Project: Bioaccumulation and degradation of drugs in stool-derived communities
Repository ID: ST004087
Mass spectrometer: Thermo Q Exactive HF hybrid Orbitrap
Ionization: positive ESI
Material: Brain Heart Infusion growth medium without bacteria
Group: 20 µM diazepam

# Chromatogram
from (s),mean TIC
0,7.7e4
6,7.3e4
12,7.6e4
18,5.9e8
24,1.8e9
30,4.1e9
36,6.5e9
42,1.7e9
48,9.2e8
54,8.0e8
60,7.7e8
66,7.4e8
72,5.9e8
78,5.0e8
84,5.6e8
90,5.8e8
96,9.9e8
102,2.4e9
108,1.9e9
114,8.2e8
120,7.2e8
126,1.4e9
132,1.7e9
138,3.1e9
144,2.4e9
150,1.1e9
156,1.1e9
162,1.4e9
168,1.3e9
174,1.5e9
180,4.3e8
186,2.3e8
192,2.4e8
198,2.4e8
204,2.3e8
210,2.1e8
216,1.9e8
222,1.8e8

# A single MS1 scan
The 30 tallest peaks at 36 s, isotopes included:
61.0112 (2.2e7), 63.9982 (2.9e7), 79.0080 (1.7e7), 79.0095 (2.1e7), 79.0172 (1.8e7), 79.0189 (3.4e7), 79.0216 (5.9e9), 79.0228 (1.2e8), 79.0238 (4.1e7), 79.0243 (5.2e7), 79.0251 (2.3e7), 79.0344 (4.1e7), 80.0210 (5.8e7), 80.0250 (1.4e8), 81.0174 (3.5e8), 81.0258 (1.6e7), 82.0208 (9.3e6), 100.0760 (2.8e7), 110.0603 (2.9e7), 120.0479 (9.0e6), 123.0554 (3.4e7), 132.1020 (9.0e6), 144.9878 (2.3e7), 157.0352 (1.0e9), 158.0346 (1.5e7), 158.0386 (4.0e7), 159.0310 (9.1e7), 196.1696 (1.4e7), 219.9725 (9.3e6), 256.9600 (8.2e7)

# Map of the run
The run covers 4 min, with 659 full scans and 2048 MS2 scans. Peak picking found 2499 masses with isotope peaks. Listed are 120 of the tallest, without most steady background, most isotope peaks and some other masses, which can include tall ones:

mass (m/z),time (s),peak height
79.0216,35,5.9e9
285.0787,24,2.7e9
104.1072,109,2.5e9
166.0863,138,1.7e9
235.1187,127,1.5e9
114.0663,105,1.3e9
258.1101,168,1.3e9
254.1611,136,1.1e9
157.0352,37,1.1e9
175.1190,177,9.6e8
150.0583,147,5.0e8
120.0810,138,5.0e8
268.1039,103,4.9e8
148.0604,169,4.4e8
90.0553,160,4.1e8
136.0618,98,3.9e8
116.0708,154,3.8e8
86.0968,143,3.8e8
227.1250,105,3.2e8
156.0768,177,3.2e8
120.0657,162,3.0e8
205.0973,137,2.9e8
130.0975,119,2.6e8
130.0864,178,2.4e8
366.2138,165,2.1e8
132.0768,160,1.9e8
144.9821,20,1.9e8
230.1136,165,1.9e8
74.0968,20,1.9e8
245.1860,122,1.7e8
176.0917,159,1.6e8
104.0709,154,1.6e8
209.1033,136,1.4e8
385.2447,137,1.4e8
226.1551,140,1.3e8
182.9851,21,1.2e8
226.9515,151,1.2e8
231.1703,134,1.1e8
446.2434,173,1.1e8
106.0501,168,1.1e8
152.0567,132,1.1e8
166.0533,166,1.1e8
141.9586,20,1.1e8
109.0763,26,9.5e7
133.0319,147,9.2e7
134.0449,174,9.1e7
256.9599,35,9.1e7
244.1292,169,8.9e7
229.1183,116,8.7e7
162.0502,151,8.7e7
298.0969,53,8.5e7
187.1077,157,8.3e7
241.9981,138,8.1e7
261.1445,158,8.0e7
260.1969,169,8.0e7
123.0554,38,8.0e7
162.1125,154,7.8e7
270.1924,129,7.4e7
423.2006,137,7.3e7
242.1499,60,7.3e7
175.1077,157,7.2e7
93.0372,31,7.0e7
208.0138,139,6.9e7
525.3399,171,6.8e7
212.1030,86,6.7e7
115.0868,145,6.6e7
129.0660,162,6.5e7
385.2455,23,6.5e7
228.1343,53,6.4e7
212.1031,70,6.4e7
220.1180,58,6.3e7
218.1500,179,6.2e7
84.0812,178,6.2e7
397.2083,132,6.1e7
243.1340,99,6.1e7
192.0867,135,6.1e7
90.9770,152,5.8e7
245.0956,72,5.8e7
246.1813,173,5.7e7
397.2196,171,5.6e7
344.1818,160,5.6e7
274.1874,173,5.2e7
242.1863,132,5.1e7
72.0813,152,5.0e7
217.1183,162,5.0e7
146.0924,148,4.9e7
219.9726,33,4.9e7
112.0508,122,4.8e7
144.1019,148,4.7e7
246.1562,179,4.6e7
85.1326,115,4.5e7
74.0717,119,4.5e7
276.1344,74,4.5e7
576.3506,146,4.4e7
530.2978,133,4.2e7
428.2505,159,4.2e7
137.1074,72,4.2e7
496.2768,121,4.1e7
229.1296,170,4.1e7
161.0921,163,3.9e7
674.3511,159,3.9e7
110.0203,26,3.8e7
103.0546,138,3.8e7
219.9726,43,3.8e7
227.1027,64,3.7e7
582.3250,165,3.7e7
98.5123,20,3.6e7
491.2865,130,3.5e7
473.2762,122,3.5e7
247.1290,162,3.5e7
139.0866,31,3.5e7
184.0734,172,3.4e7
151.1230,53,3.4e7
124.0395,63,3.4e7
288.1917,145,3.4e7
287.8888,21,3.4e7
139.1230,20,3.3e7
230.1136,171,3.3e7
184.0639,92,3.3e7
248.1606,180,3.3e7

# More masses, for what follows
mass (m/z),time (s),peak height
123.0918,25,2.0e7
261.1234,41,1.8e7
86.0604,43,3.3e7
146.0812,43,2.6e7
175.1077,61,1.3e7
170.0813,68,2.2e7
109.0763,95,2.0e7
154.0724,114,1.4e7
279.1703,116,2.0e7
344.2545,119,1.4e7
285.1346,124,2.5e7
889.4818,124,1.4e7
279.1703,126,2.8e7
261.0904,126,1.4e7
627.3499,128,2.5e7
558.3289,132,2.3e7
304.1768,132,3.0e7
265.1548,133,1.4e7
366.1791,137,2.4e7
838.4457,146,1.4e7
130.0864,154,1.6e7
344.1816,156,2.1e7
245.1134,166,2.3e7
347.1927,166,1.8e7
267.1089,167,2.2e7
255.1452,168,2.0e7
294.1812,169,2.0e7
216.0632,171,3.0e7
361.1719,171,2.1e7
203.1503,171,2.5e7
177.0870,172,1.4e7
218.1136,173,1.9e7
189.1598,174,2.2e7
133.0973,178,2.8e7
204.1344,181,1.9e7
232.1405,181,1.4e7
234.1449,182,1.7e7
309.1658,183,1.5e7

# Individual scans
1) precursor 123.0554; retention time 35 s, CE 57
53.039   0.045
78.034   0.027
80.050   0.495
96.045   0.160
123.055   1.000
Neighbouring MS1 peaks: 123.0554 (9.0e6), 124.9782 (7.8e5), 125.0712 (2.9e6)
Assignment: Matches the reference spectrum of Nicotinamide. Formula C6H6N2O, ion [M+H]+, structure C(N)(=O)c1cccnc1. Belongs to Organoheterocyclic compounds / Pyridines and derivatives.
Peaks:
- 123.055 C6H7N2O+ (precursor)
- 96.045 C5H6NO+ (HCN lost)
- 80.050 C5H6N+ (HNCO lost)
- 78.034 C5H4N+ (CH3NO lost)
- 53.039 C4H5+ (C2H2N2O lost)

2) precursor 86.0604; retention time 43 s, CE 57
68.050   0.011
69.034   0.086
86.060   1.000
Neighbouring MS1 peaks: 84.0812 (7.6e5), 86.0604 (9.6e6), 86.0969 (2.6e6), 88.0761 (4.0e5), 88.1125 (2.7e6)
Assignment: Tentatively 2-Pyrrolidinone, OC1=NCCC1 or a related isomer (C4H7NO, [M+H]+). (p = 0.67).
Ranked candidates:
- 0.44 2-Pyrrolidinone, OC1=NCCC1 as [M+H]+
- 0.05 gamma-Aminobutyric acid, NCCCC(=O)O as [M+H-H2O]+
- 0.51 something else
Peaks:
- 86.060 C4H8NO+ (precursor)
- 69.034 C4H5O+ (NH3 lost)
- 68.050 C4H6N+ (H2O lost)

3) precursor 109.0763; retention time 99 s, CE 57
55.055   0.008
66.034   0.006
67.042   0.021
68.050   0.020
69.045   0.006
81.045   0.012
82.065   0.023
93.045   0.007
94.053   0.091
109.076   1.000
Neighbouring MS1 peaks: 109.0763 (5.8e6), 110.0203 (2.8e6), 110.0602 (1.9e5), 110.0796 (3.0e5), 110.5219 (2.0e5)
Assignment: Neutral formula C6H8N2 ([M+H]+); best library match 2-Ethylpyrazine, SMILES c1cnc(CC)cn1.
Peaks:
- 109.076 C6H9N2+ (precursor)
- 94.053 C5H6N2+•
- 93.045 C5H5N2+ (CH4 lost)
- 82.065 C5H8N+ (HCN lost)
- 81.045 C4H5N2+ (C2H4 lost)
- 68.050 C4H6N+ (C2H3N lost)

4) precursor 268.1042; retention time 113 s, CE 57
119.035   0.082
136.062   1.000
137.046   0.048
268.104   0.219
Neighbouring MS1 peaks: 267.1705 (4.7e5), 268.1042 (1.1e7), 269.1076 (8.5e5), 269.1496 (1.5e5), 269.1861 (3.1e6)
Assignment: C10H13N5O4, seen as [M+H]+. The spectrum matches Adenosine, C(O)C1OC(n2cnc3c(N)ncnc32)C(O)C1O (MSI level 2).
Peaks:
- 268.104 C10H14N5O4+ (precursor)
- 137.046 C5H5N4O+
- 136.062 C5H6N5+ protonated adenine
- 119.035 C5H3N4+

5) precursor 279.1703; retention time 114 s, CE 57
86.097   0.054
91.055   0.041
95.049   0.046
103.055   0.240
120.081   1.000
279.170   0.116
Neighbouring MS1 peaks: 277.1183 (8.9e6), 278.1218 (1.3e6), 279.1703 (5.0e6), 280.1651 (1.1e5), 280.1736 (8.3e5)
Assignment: Tentatively 2-[[(2S)-2-amino-3-phenylpropanoyl]amino]hexanoic acid, CCCCC(NC(=O)C(N)Cc1ccccc1)C(=O)O or a related isomer (C15H22N2O3, [M+H]+). (p = 0.52). Likely class: Carboxylic acids and derivatives.
Peaks:
- 279.170 C15H23N2O3+ (precursor)
- 120.081 C8H10N+
- 103.055 C8H7+
- 95.049 C6H7O+
- 91.055 C7H7+
- 86.097 C5H12N+

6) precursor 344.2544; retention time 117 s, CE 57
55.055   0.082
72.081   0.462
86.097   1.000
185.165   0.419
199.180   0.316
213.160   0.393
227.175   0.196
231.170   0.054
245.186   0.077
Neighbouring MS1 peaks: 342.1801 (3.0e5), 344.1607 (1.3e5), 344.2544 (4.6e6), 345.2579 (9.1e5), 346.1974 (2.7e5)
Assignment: Tentatively Val-Leu-Ile, CCC(C)C(NC(=O)C(CC(C)C)NC(=O)C(N)C(C)C)C(=O)O or a related isomer (C17H33N3O4, [M+H]+). (p = 0.51).
Peaks:
- 245.186 C12H25N2O3+ (C5H9NO lost)
- 227.175 C12H23N2O2+
- 213.160 C11H21N2O2+
- 199.180 C11H23N2O+
- 185.165 C10H21N2O+
- 86.097 C5H12N+
- 72.081 C4H10N+
- 55.055 C4H7+

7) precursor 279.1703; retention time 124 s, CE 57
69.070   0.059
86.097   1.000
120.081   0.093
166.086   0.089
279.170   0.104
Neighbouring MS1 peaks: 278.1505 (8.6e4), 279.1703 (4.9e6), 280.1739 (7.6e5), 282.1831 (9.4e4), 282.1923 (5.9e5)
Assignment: Tentatively H-Leu-Phe-OH, CC(C)CC(N)C(=O)NC(Cc1ccccc1)C(=O)O or a related isomer (C15H22N2O3, [M+H]+). (p = 0.52). Likely class: Carboxylic acids and derivatives.
Peaks:
- 279.170 C15H23N2O3+ (precursor)
- 166.086 C9H12NO2+
- 120.081 C8H10N+
- 86.097 C5H12N+
- 69.070 C5H9+

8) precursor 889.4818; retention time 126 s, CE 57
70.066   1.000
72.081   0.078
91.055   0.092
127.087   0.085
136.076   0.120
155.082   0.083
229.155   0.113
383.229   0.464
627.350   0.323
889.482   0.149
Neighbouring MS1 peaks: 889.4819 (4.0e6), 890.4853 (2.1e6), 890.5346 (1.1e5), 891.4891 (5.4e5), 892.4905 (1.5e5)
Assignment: Tentatively CCC(C)C(NC(=O)C1CCCN1C(=O)CNC(=O)C1CCCN1C(=O)C(Cc1ccccc1)NC(=O)C1CCCN1C(=O)C(Cc1ccc(O)cc1)NC(=O)C(N)C(C)C)C(=O)O or a related isomer (C46H64N8O10, [M+H]+). (p = 0.52). Likely class: Carboxylic acids and derivatives.
Ranked candidates for C46H64N8O10 [M+H]+:
- 0.23 CCC(C)C(NC(=O)C1CCCN1C(=O)CNC(=O)C1CCCN1C(=O)C(Cc1ccccc1)NC(=O)C1CCCN1C(=O)C(Cc1ccc(O)cc1)NC(=O)C(N)C(C)C)C(=O)O
- 0.03 CCC(C)C(NC(=O)C1CCCN1C(=O)CNC(=O)C1CCCN1C(=O)C(Cc1ccccc1)NC(=O)C1CCCN1C(=O)C(NC(=O)C(N)Cc1ccc(O)cc1)C(C)C)C(=O)O (in silico)
- 0.74 something else
Peaks:
- 889.482 C46H65N8O10+ (precursor)
- 229.155 C11H21N2O3+
- 155.082 C7H11N2O2+
- 136.076 C8H10NO+
- 127.087 C6H11N2O+
- 91.055 C7H7+
- 72.081 C4H10N+
- 70.066 C4H8N+

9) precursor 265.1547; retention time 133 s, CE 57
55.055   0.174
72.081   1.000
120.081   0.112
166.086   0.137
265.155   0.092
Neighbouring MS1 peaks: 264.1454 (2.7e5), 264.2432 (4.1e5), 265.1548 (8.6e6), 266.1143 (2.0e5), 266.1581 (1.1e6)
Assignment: Putatively Valylphenylalanine (C14H20N2O3, [M+H]+): CC(C)C(N)C(=O)NC(Cc1ccccc1)C(=O)O Isomers are not excluded.
Peaks:
- 265.155 C14H21N2O3+ (precursor)
- 166.086 C9H12NO2+ (C5H9NO lost)
- 120.081 C8H10N+ phenylalanine immonium
- 72.081 C4H10N+ valine immonium
- 55.055 C4H7+

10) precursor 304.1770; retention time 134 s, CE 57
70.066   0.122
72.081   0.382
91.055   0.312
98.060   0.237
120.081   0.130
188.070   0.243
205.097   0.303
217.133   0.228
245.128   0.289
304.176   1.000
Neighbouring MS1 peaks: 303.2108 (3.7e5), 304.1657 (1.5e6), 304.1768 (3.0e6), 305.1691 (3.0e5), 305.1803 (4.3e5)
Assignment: Likely N=C(N)NCCCC1NC(=O)C(Cc2ccccc2)NC1=O or a close isomer (C15H21N5O2, [M+H]+). (p = 0.71). Likely class: Carboxylic acids and derivatives.
Peaks:
- 304.176 C15H22N5O2+ (precursor)
- 245.128 C14H17N2O2+ (CH5N3 lost)
- 217.133 C13H17N2O+ (C2H5N3O lost)
- 205.097 C11H13N2O2+ (C4H9N3 lost)
- 188.070 C11H10NO2+
- 120.081 C8H10N+
- 98.060 C5H8NO+
- 91.055 C7H7+
- 72.081 C4H10N+
- 70.066 C4H8N+

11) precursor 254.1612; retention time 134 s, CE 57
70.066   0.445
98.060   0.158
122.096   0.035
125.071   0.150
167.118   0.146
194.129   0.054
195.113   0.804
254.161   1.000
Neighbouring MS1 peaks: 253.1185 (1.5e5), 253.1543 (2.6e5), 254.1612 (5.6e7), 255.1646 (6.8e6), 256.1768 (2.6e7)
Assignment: Tentatively Verpacamide A, NC(N)=NCCCC1NC(=O)C2CCCN2C1=O or a related isomer (C11H19N5O2, [M+H]+). (p = 0.68).
Peaks:
- 254.161 C11H20N5O2+ (precursor)
- 195.113 C10H15N2O2+ (CH5N3 lost)
- 194.129 C10H16N3O+ (CH4N2O lost)
- 167.118 C9H15N2O+ (C2H5N3O lost)
- 125.071 C6H9N2O+
- 122.096 C8H12N+
- 98.060 C5H8NO+
- 70.066 C4H8N+

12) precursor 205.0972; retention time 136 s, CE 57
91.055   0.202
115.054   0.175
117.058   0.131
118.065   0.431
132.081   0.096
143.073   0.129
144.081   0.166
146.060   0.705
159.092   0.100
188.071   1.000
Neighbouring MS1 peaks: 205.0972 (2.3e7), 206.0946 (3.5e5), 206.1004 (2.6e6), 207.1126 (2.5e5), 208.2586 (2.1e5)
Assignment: C11H12N2O2, seen as [M+H]+. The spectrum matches Tryptophan, NC(Cc1c[nH]c2ccccc12)C(=O)O (MSI level 2).
Peaks:
- 188.071 C11H10NO2+ (NH3 lost)
- 159.092 C10H11N2+ tryptophan immonium
- 146.060 C9H8NO+ (C2H5NO lost)
- 144.081 C10H10N+ (CH3NO2 lost)
- 143.073 C10H9N+•
- 132.081 C9H10N+ (C2H3NO2 lost)
- 118.065 C8H8N+ (C3H5NO2 lost)
- 117.058 C8H7N+•
- 115.054 C9H7+ (C2H6N2O2 lost)
- 91.055 C7H7+

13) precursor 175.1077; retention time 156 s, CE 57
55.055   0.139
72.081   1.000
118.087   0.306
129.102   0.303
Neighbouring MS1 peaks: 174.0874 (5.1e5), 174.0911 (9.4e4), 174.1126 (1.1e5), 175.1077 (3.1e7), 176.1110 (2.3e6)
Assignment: Neutral formula C7H14N2O3 ([M+H]+); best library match Gly-Val, SMILES CC(C)C(N=C(O)CN)C(=O)O. Compound class: Organic acids and derivatives > Carboxylic acids and derivatives.
Peaks:
- 129.102 C6H13N2O+ (CH2O2 lost)
- 118.087 C5H12NO2+ (C2H3NO lost)
- 72.081 C4H10N+ valine immonium
- 55.055 C4H7+

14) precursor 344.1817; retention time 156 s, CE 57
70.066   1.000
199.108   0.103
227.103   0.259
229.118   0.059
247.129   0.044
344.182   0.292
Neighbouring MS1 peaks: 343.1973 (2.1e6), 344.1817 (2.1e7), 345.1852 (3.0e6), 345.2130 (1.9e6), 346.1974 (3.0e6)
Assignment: Likely Pro-Glu-Val, CC(C)C(NC(=O)C(CCC(=O)O)NC(=O)C1CCCN1)C(=O)O or a close isomer (C15H25N3O6, [M+H]+). (p = 0.77).
Peaks:
- 344.182 C15H26N3O6+ (precursor)
- 247.129 C10H19N2O5+ (C5H7NO lost)
- 229.118 C10H17N2O4+
- 227.103 C10H15N2O4+
- 199.108 C9H15N2O3+
- 70.066 C4H8N+

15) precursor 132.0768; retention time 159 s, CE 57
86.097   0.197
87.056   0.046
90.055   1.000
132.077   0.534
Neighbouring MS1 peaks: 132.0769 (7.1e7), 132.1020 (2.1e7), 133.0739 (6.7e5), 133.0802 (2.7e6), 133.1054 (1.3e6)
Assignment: [M+H]+ of C4H9N3O2, probably Creatine, CN(CC(=O)O)C(=N)N. (p = 0.89). Likely class: Carboxylic acids and derivatives.
Ranked candidates for C4H9N3O2 [M+H]+:
- 0.89 Creatine, CN(CC(=O)O)C(=N)N
- 0.11 something else
Peaks:
- 132.077 C4H10N3O2+ (precursor)
- 90.055 C3H8NO2+ (CH2N2 lost)
- 87.056 C3H7N2O+ (CH3NO lost)

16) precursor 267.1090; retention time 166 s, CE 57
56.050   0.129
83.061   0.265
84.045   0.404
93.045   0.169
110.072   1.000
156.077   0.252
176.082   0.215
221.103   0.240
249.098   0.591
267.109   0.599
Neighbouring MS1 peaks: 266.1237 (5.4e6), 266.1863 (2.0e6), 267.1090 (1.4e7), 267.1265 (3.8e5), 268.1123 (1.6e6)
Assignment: Tentatively O=C1CCC(C(=O)NC(Cc2cnc[nH]2)C(=O)O)N1 or a related isomer (C11H14N4O4, [M+H]+). (p = 0.62). Likely class: Carboxylic acids and derivatives.
Peaks:
- 267.109 C11H15N4O4+ (precursor)
- 249.098 C11H13N4O3+ (H2O lost)
- 221.103 C10H13N4O2+ (CH2O2 lost)
- 176.082 C9H10N3O+ (C2H5NO3 lost)
- 156.077 C6H10N3O2+
- 110.072 C5H8N3+
- 93.045 C5H5N2+
- 84.045 C4H6NO+
- 83.061 C4H7N2+
- 56.050 C3H6N+

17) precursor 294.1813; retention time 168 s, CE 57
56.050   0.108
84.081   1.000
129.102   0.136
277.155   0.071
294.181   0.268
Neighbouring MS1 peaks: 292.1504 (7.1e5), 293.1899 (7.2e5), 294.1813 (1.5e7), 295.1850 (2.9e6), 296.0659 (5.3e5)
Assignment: Tentatively Lysylphenylalanine, NCCCCC(N)C(=O)NC(Cc1ccccc1)C(=O)O or a related isomer (C15H23N3O3, [M+H]+). (p = 0.59). Likely class: Carboxylic acids and derivatives.
Peaks:
- 294.181 C15H24N3O3+ (precursor)
- 277.155 C15H21N2O3+ (NH3 lost)
- 129.102 C6H13N2O+
- 84.081 C5H10N+
- 56.050 C3H6N+

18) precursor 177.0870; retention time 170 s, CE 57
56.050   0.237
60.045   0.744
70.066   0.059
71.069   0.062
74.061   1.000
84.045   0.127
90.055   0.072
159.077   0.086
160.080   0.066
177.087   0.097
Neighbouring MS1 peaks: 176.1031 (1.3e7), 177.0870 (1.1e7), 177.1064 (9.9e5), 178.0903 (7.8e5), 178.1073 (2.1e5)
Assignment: Tentatively H-ser-ala-oh, CC(NC(=O)C(N)CO)C(=O)O or a related isomer (C6H12N2O4, [M+H]+). (p = 0.60). Likely class: Carboxylic acids and derivatives.
Peaks:
- 177.087 C6H13N2O4+ (precursor)
- 159.077 C6H11N2O3+ (H2O lost)
- 90.055 C3H8NO2+ (C3H5NO2 lost)
- 84.045 C4H6NO+ (C2H7NO3 lost)
- 74.061 C3H8NO+
- 70.066 C4H8N+
- 60.045 C2H6NO+
- 56.050 C3H6N+

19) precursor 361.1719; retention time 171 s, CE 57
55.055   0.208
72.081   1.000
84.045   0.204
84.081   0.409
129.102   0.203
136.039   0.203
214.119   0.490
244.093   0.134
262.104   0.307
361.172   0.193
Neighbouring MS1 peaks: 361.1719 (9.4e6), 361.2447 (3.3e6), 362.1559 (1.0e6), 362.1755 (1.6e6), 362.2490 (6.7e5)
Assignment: Tentatively Val-Asn-Glu, CC(C)C(N)C(=O)NC(CC(N)=O)C(=O)NC(CCC(=O)O)C(=O)O or a related isomer (C14H24N4O7, [M+H]+). (p = 0.59).
Peaks:
- 361.172 C14H25N4O7+ (precursor)
- 262.104 C9H16N3O6+ (C5H9NO lost)
- 244.093 C9H14N3O5+
- 214.119 C9H16N3O3+
- 136.039 C7H6NO2+
- 129.102 C6H13N2O+
- 84.081 C5H10N+
- 84.045 C4H6NO+
- 72.081 C4H10N+
- 55.055 C4H7+

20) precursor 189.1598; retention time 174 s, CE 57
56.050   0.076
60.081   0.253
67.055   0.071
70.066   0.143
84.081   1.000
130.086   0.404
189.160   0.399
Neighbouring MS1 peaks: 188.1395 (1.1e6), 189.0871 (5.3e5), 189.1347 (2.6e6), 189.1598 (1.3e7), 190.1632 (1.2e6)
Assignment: Neutral formula C9H20N2O2 ([M+H]+); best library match Nepsilon,nepsilon,nepsilon-trimethyllysine, SMILES C(=O)([O-])C(N)CCCC[N+](C)(C)C.
Peaks:
- 189.160 C9H21N2O2+ (precursor)
- 130.086 C6H12NO2+ (C3H9N lost)
- 84.081 C5H10N+
- 67.055 C5H7+
- 60.081 C3H10N+ protonated trimethylamine
- 56.050 C3H6N+

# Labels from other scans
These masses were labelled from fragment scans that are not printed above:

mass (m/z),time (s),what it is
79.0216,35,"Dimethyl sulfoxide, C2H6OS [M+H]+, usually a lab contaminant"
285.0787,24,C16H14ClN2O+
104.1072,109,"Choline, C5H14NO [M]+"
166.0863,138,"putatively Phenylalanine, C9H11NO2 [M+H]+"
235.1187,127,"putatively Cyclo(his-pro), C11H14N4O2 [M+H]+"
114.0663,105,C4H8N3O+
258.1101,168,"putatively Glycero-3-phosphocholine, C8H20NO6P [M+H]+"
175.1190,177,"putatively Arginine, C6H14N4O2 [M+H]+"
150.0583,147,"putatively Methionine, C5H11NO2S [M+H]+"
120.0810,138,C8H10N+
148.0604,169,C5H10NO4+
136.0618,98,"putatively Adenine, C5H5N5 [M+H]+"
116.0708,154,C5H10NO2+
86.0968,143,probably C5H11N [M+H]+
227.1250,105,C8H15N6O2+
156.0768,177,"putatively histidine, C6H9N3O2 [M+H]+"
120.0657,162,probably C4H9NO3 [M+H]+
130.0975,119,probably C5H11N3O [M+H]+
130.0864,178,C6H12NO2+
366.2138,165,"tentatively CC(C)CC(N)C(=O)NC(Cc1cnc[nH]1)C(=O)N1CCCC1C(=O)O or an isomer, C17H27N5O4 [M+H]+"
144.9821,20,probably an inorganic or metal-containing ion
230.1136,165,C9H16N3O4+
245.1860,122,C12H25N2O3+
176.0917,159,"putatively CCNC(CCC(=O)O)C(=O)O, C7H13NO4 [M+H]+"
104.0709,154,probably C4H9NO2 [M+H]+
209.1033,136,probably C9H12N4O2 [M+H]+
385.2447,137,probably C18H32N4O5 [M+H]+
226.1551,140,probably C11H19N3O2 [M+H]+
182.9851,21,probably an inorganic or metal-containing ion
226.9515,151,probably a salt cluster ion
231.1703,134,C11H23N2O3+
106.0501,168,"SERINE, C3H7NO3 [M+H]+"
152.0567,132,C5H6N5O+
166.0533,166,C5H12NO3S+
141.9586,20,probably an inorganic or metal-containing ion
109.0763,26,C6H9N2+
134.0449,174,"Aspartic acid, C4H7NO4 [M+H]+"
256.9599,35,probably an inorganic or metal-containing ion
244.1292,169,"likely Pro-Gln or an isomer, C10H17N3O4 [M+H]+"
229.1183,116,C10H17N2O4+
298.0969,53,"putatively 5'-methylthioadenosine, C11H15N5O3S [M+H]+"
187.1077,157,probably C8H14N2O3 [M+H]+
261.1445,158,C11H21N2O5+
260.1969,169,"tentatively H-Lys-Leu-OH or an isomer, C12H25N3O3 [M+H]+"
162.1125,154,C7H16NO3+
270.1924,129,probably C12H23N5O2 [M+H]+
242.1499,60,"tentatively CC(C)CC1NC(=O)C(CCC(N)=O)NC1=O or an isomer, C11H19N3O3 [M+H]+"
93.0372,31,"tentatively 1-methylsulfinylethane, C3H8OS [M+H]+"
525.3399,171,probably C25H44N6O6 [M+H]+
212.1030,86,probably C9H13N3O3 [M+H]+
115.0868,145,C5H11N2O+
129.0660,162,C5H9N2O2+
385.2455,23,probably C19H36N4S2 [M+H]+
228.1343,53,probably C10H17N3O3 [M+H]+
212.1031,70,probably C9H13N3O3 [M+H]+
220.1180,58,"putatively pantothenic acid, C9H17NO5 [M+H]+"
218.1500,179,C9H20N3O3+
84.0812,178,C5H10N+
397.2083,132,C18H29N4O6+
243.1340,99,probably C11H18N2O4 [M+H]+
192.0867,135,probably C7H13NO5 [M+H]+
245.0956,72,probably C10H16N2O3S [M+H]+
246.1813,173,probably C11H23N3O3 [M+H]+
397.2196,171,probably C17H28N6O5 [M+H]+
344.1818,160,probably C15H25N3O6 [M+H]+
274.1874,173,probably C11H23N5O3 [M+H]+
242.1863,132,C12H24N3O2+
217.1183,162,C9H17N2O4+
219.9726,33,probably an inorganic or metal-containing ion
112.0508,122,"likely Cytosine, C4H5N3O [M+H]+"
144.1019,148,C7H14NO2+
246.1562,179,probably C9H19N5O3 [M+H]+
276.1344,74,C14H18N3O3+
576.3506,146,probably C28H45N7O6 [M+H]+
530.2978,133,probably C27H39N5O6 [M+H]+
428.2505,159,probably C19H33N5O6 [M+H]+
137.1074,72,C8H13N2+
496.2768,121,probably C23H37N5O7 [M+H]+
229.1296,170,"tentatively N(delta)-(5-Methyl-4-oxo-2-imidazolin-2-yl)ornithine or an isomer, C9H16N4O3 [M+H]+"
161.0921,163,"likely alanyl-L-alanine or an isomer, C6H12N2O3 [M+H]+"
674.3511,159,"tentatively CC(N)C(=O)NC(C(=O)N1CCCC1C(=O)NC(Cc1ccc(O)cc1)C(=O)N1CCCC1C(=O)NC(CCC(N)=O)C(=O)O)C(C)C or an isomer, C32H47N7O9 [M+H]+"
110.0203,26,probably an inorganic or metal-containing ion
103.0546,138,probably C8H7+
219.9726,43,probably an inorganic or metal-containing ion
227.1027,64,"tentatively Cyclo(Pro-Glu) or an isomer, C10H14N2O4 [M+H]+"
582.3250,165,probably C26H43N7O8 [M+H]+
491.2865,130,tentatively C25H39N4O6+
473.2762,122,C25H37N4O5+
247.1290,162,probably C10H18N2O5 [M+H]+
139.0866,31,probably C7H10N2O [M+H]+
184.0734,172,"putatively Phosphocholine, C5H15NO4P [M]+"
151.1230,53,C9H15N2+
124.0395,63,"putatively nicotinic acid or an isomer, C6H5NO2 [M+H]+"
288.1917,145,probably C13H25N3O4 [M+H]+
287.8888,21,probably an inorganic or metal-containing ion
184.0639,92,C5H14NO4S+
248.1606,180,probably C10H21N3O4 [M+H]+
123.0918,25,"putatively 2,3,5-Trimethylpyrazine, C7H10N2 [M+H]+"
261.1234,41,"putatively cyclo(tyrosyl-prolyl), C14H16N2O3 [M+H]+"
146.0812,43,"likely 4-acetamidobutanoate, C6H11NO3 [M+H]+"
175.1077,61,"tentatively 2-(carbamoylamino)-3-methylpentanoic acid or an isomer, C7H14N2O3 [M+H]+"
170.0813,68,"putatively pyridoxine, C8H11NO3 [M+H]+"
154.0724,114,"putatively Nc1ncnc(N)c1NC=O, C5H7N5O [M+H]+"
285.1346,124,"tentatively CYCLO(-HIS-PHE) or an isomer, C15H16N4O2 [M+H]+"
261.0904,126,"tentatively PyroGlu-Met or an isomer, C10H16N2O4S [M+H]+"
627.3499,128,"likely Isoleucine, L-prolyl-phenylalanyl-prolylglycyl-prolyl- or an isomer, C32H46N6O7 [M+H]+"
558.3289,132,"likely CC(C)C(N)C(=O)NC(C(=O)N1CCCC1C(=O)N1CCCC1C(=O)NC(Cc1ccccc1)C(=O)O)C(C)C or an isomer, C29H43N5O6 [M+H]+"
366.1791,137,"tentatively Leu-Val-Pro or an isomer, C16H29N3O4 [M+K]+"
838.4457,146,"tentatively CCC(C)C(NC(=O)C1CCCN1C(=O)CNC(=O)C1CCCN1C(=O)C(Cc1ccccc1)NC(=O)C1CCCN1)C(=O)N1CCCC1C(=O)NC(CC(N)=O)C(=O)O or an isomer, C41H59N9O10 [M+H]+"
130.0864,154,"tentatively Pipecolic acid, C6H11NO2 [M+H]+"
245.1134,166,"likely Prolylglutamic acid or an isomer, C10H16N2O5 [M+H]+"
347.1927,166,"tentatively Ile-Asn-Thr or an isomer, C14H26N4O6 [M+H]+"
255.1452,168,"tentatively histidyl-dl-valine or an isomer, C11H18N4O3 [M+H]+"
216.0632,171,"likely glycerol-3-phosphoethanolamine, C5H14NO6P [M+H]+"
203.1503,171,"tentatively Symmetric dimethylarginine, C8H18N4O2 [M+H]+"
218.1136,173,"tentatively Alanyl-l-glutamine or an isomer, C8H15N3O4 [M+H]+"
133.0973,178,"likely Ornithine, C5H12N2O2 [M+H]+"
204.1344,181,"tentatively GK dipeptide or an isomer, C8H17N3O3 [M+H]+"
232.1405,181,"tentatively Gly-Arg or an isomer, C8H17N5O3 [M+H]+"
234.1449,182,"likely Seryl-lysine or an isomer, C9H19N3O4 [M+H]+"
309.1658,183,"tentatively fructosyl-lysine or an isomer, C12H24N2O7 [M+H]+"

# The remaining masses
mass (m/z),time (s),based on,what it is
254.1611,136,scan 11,"tentatively Verpacamide A or an isomer, C11H19N5O2 [M+H]+"
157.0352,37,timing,"probably [2M+H]+ of the molecule that gives 79.0216 (Dimethyl sulfoxide), usually a lab contaminant"
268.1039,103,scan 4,"putatively Adenosine, C10H13N5O4 [M+H]+"
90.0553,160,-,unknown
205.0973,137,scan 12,"putatively Tryptophan, C11H12N2O2 [M+H]+"
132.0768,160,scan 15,"likely Creatine, C4H9N3O2 [M+H]+"
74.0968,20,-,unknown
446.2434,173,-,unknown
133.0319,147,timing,probably [M+H-NH3]+ of the molecule that gives 150.0583 (putatively Methionine)
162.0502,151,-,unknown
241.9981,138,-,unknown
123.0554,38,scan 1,"putatively Nicotinamide, C6H6N2O [M+H]+"
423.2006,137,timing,probably [M+K]+ of the molecule that gives 385.2447 (C18H32N4O5)
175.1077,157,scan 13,"putatively Gly-Val, C7H14N2O3 [M+H]+"
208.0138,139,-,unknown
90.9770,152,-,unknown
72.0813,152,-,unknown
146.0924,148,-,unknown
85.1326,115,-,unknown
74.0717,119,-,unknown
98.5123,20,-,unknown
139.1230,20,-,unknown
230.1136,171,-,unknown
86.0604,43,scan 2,"tentatively 2-Pyrrolidinone or an isomer, C4H7NO [M+H]+"
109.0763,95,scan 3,"putatively 2-Ethylpyrazine, C6H8N2 [M+H]+"
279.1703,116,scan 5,"tentatively 2-[[(2S)-2-amino-3-phenylpropanoyl]amino]hexanoic acid or an isomer, C15H22N2O3 [M+H]+"
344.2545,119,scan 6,"tentatively Val-Leu-Ile or an isomer, C17H33N3O4 [M+H]+"
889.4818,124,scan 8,"tentatively CCC(C)C(NC(=O)C1CCCN1C(=O)CNC(=O)C1CCCN1C(=O)C(Cc1ccccc1)NC(=O)C1CCCN1C(=O)C(Cc1ccc(O)cc1)NC(=O)C(N)C(C)C)C(=O)O or an isomer, C46H64N8O10 [M+H]+"
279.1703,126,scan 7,"tentatively H-Leu-Phe-OH or an isomer, C15H22N2O3 [M+H]+"
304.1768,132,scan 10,"likely N=C(N)NCCCC1NC(=O)C(Cc2ccccc2)NC1=O or an isomer, C15H21N5O2 [M+H]+"
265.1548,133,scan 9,"putatively Valylphenylalanine, C14H20N2O3 [M+H]+"
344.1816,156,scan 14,"likely Pro-Glu-Val or an isomer, C15H25N3O6 [M+H]+"
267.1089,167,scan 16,"tentatively O=C1CCC(C(=O)NC(Cc2cnc[nH]2)C(=O)O)N1 or an isomer, C11H14N4O4 [M+H]+"
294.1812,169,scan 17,"tentatively Lysylphenylalanine or an isomer, C15H23N3O3 [M+H]+"
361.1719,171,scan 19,"tentatively Val-Asn-Glu or an isomer, C14H24N4O7 [M+H]+"
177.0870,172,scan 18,"tentatively H-ser-ala-oh or an isomer, C6H12N2O4 [M+H]+"
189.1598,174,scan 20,"putatively Nepsilon,nepsilon,nepsilon-trimethyllysine, C9H20N2O2 [M+H]+"

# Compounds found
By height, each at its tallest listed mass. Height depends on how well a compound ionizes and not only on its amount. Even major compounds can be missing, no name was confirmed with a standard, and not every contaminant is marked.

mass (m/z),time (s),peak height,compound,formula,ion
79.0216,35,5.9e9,"Dimethyl sulfoxide, usually a lab contaminant",C2H6OS,[M+H]+
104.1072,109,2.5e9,Choline,C5H14NO,[M]+
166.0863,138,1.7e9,putatively Phenylalanine,C9H11NO2,[M+H]+
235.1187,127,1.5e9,putatively Cyclo(his-pro),C11H14N4O2,[M+H]+
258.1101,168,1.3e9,putatively Glycero-3-phosphocholine,C8H20NO6P,[M+H]+
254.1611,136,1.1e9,tentatively Verpacamide A or an isomer,C11H19N5O2,[M+H]+
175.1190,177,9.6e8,putatively Arginine,C6H14N4O2,[M+H]+
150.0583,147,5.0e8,putatively Methionine,C5H11NO2S,[M+H]+
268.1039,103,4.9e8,putatively Adenosine,C10H13N5O4,[M+H]+
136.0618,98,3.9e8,putatively Adenine,C5H5N5,[M+H]+
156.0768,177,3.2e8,putatively histidine,C6H9N3O2,[M+H]+
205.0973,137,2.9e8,putatively Tryptophan,C11H12N2O2,[M+H]+
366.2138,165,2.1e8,tentatively CC(C)CC(N)C(=O)NC(Cc1cnc[nH]1)C(=O)N1CCCC1C(=O)O or an isomer,C17H27N5O4,[M+H]+
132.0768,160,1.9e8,likely Creatine,C4H9N3O2,[M+H]+
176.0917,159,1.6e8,putatively CCNC(CCC(=O)O)C(=O)O,C7H13NO4,[M+H]+
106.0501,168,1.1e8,SERINE,C3H7NO3,[M+H]+
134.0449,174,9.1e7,Aspartic acid,C4H7NO4,[M+H]+
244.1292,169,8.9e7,likely Pro-Gln or an isomer,C10H17N3O4,[M+H]+
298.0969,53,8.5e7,putatively 5'-methylthioadenosine,C11H15N5O3S,[M+H]+
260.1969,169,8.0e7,tentatively H-Lys-Leu-OH or an isomer,C12H25N3O3,[M+H]+
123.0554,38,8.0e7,putatively Nicotinamide,C6H6N2O,[M+H]+
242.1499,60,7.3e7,tentatively CC(C)CC1NC(=O)C(CCC(N)=O)NC1=O or an isomer,C11H19N3O3,[M+H]+
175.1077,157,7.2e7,putatively Gly-Val,C7H14N2O3,[M+H]+
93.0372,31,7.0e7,tentatively 1-methylsulfinylethane,C3H8OS,[M+H]+
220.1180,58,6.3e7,putatively pantothenic acid,C9H17NO5,[M+H]+
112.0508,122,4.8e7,likely Cytosine,C4H5N3O,[M+H]+
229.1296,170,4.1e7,tentatively N(delta)-(5-Methyl-4-oxo-2-imidazolin-2-yl)ornithine or an isomer,C9H16N4O3,[M+H]+
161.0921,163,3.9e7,likely alanyl-L-alanine or an isomer,C6H12N2O3,[M+H]+
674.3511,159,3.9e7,tentatively CC(N)C(=O)NC(C(=O)N1CCCC1C(=O)NC(Cc1ccc(O)cc1)C(=O)N1CCCC1C(=O)NC(CCC(N)=O)C(=O)O)C(C)C or an isomer,C32H47N7O9,[M+H]+
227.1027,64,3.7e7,tentatively Cyclo(Pro-Glu) or an isomer,C10H14N2O4,[M+H]+
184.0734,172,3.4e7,putatively Phosphocholine,C5H15NO4P,[M]+
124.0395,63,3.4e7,putatively nicotinic acid or an isomer,C6H5NO2,[M+H]+
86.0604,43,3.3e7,tentatively 2-Pyrrolidinone or an isomer,C4H7NO,[M+H]+
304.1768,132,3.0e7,likely N=C(N)NCCCC1NC(=O)C(Cc2ccccc2)NC1=O or an isomer,C15H21N5O2,[M+H]+
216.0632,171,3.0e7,likely glycerol-3-phosphoethanolamine,C5H14NO6P,[M+H]+
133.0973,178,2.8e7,likely Ornithine,C5H12N2O2,[M+H]+
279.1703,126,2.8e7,tentatively H-Leu-Phe-OH or an isomer,C15H22N2O3,[M+H]+
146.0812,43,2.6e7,likely 4-acetamidobutanoate,C6H11NO3,[M+H]+
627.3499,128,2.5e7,"likely Isoleucine, L-prolyl-phenylalanyl-prolylglycyl-prolyl- or an isomer",C32H46N6O7,[M+H]+
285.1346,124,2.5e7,tentatively CYCLO(-HIS-PHE) or an isomer,C15H16N4O2,[M+H]+
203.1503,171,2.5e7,tentatively Symmetric dimethylarginine,C8H18N4O2,[M+H]+
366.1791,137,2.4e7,tentatively Leu-Val-Pro or an isomer,C16H29N3O4,[M+K]+
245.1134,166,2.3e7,likely Prolylglutamic acid or an isomer,C10H16N2O5,[M+H]+
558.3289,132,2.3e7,likely CC(C)C(N)C(=O)NC(C(=O)N1CCCC1C(=O)N1CCCC1C(=O)NC(Cc1ccccc1)C(=O)O)C(C)C or an isomer,C29H43N5O6,[M+H]+
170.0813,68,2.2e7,putatively pyridoxine,C8H11NO3,[M+H]+
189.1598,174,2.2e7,"putatively Nepsilon,nepsilon,nepsilon-trimethyllysine",C9H20N2O2,[M+H]+
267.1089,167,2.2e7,tentatively O=C1CCC(C(=O)NC(Cc2cnc[nH]2)C(=O)O)N1 or an isomer,C11H14N4O4,[M+H]+
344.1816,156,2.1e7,likely Pro-Glu-Val or an isomer,C15H25N3O6,[M+H]+
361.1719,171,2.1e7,tentatively Val-Asn-Glu or an isomer,C14H24N4O7,[M+H]+
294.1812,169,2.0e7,tentatively Lysylphenylalanine or an isomer,C15H23N3O3,[M+H]+
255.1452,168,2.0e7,tentatively histidyl-dl-valine or an isomer,C11H18N4O3,[M+H]+
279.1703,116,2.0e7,tentatively 2-[[(2S)-2-amino-3-phenylpropanoyl]amino]hexanoic acid or an isomer,C15H22N2O3,[M+H]+
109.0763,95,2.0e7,putatively 2-Ethylpyrazine,C6H8N2,[M+H]+
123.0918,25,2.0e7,"putatively 2,3,5-Trimethylpyrazine",C7H10N2,[M+H]+
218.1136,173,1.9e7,tentatively Alanyl-l-glutamine or an isomer,C8H15N3O4,[M+H]+
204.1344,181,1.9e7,tentatively GK dipeptide or an isomer,C8H17N3O3,[M+H]+
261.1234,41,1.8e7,putatively cyclo(tyrosyl-prolyl),C14H16N2O3,[M+H]+
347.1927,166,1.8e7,tentatively Ile-Asn-Thr or an isomer,C14H26N4O6,[M+H]+
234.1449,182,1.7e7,likely Seryl-lysine or an isomer,C9H19N3O4,[M+H]+
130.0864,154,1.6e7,tentatively Pipecolic acid,C6H11NO2,[M+H]+
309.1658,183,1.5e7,tentatively fructosyl-lysine or an isomer,C12H24N2O7,[M+H]+
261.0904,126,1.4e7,tentatively PyroGlu-Met or an isomer,C10H16N2O4S,[M+H]+
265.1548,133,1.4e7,putatively Valylphenylalanine,C14H20N2O3,[M+H]+
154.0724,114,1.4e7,putatively Nc1ncnc(N)c1NC=O,C5H7N5O,[M+H]+
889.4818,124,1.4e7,tentatively CCC(C)C(NC(=O)C1CCCN1C(=O)CNC(=O)C1CCCN1C(=O)C(Cc1ccccc1)NC(=O)C1CCCN1C(=O)C(Cc1ccc(O)cc1)NC(=O)C(N)C(C)C)C(=O)O or an isomer,C46H64N8O10,[M+H]+
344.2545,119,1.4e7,tentatively Val-Leu-Ile or an isomer,C17H33N3O4,[M+H]+
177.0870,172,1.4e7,tentatively H-ser-ala-oh or an isomer,C6H12N2O4,[M+H]+
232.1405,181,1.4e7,tentatively Gly-Arg or an isomer,C8H17N5O3,[M+H]+
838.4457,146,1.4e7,tentatively CCC(C)C(NC(=O)C1CCCN1C(=O)CNC(=O)C1CCCN1C(=O)C(Cc1ccccc1)NC(=O)C1CCCN1)C(=O)N1CCCC1C(=O)NC(CC(N)=O)C(=O)O or an isomer,C41H59N9O10,[M+H]+
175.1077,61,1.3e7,tentatively 2-(carbamoylamino)-3-methylpentanoic acid or an isomer,C7H14N2O3,[M+H]+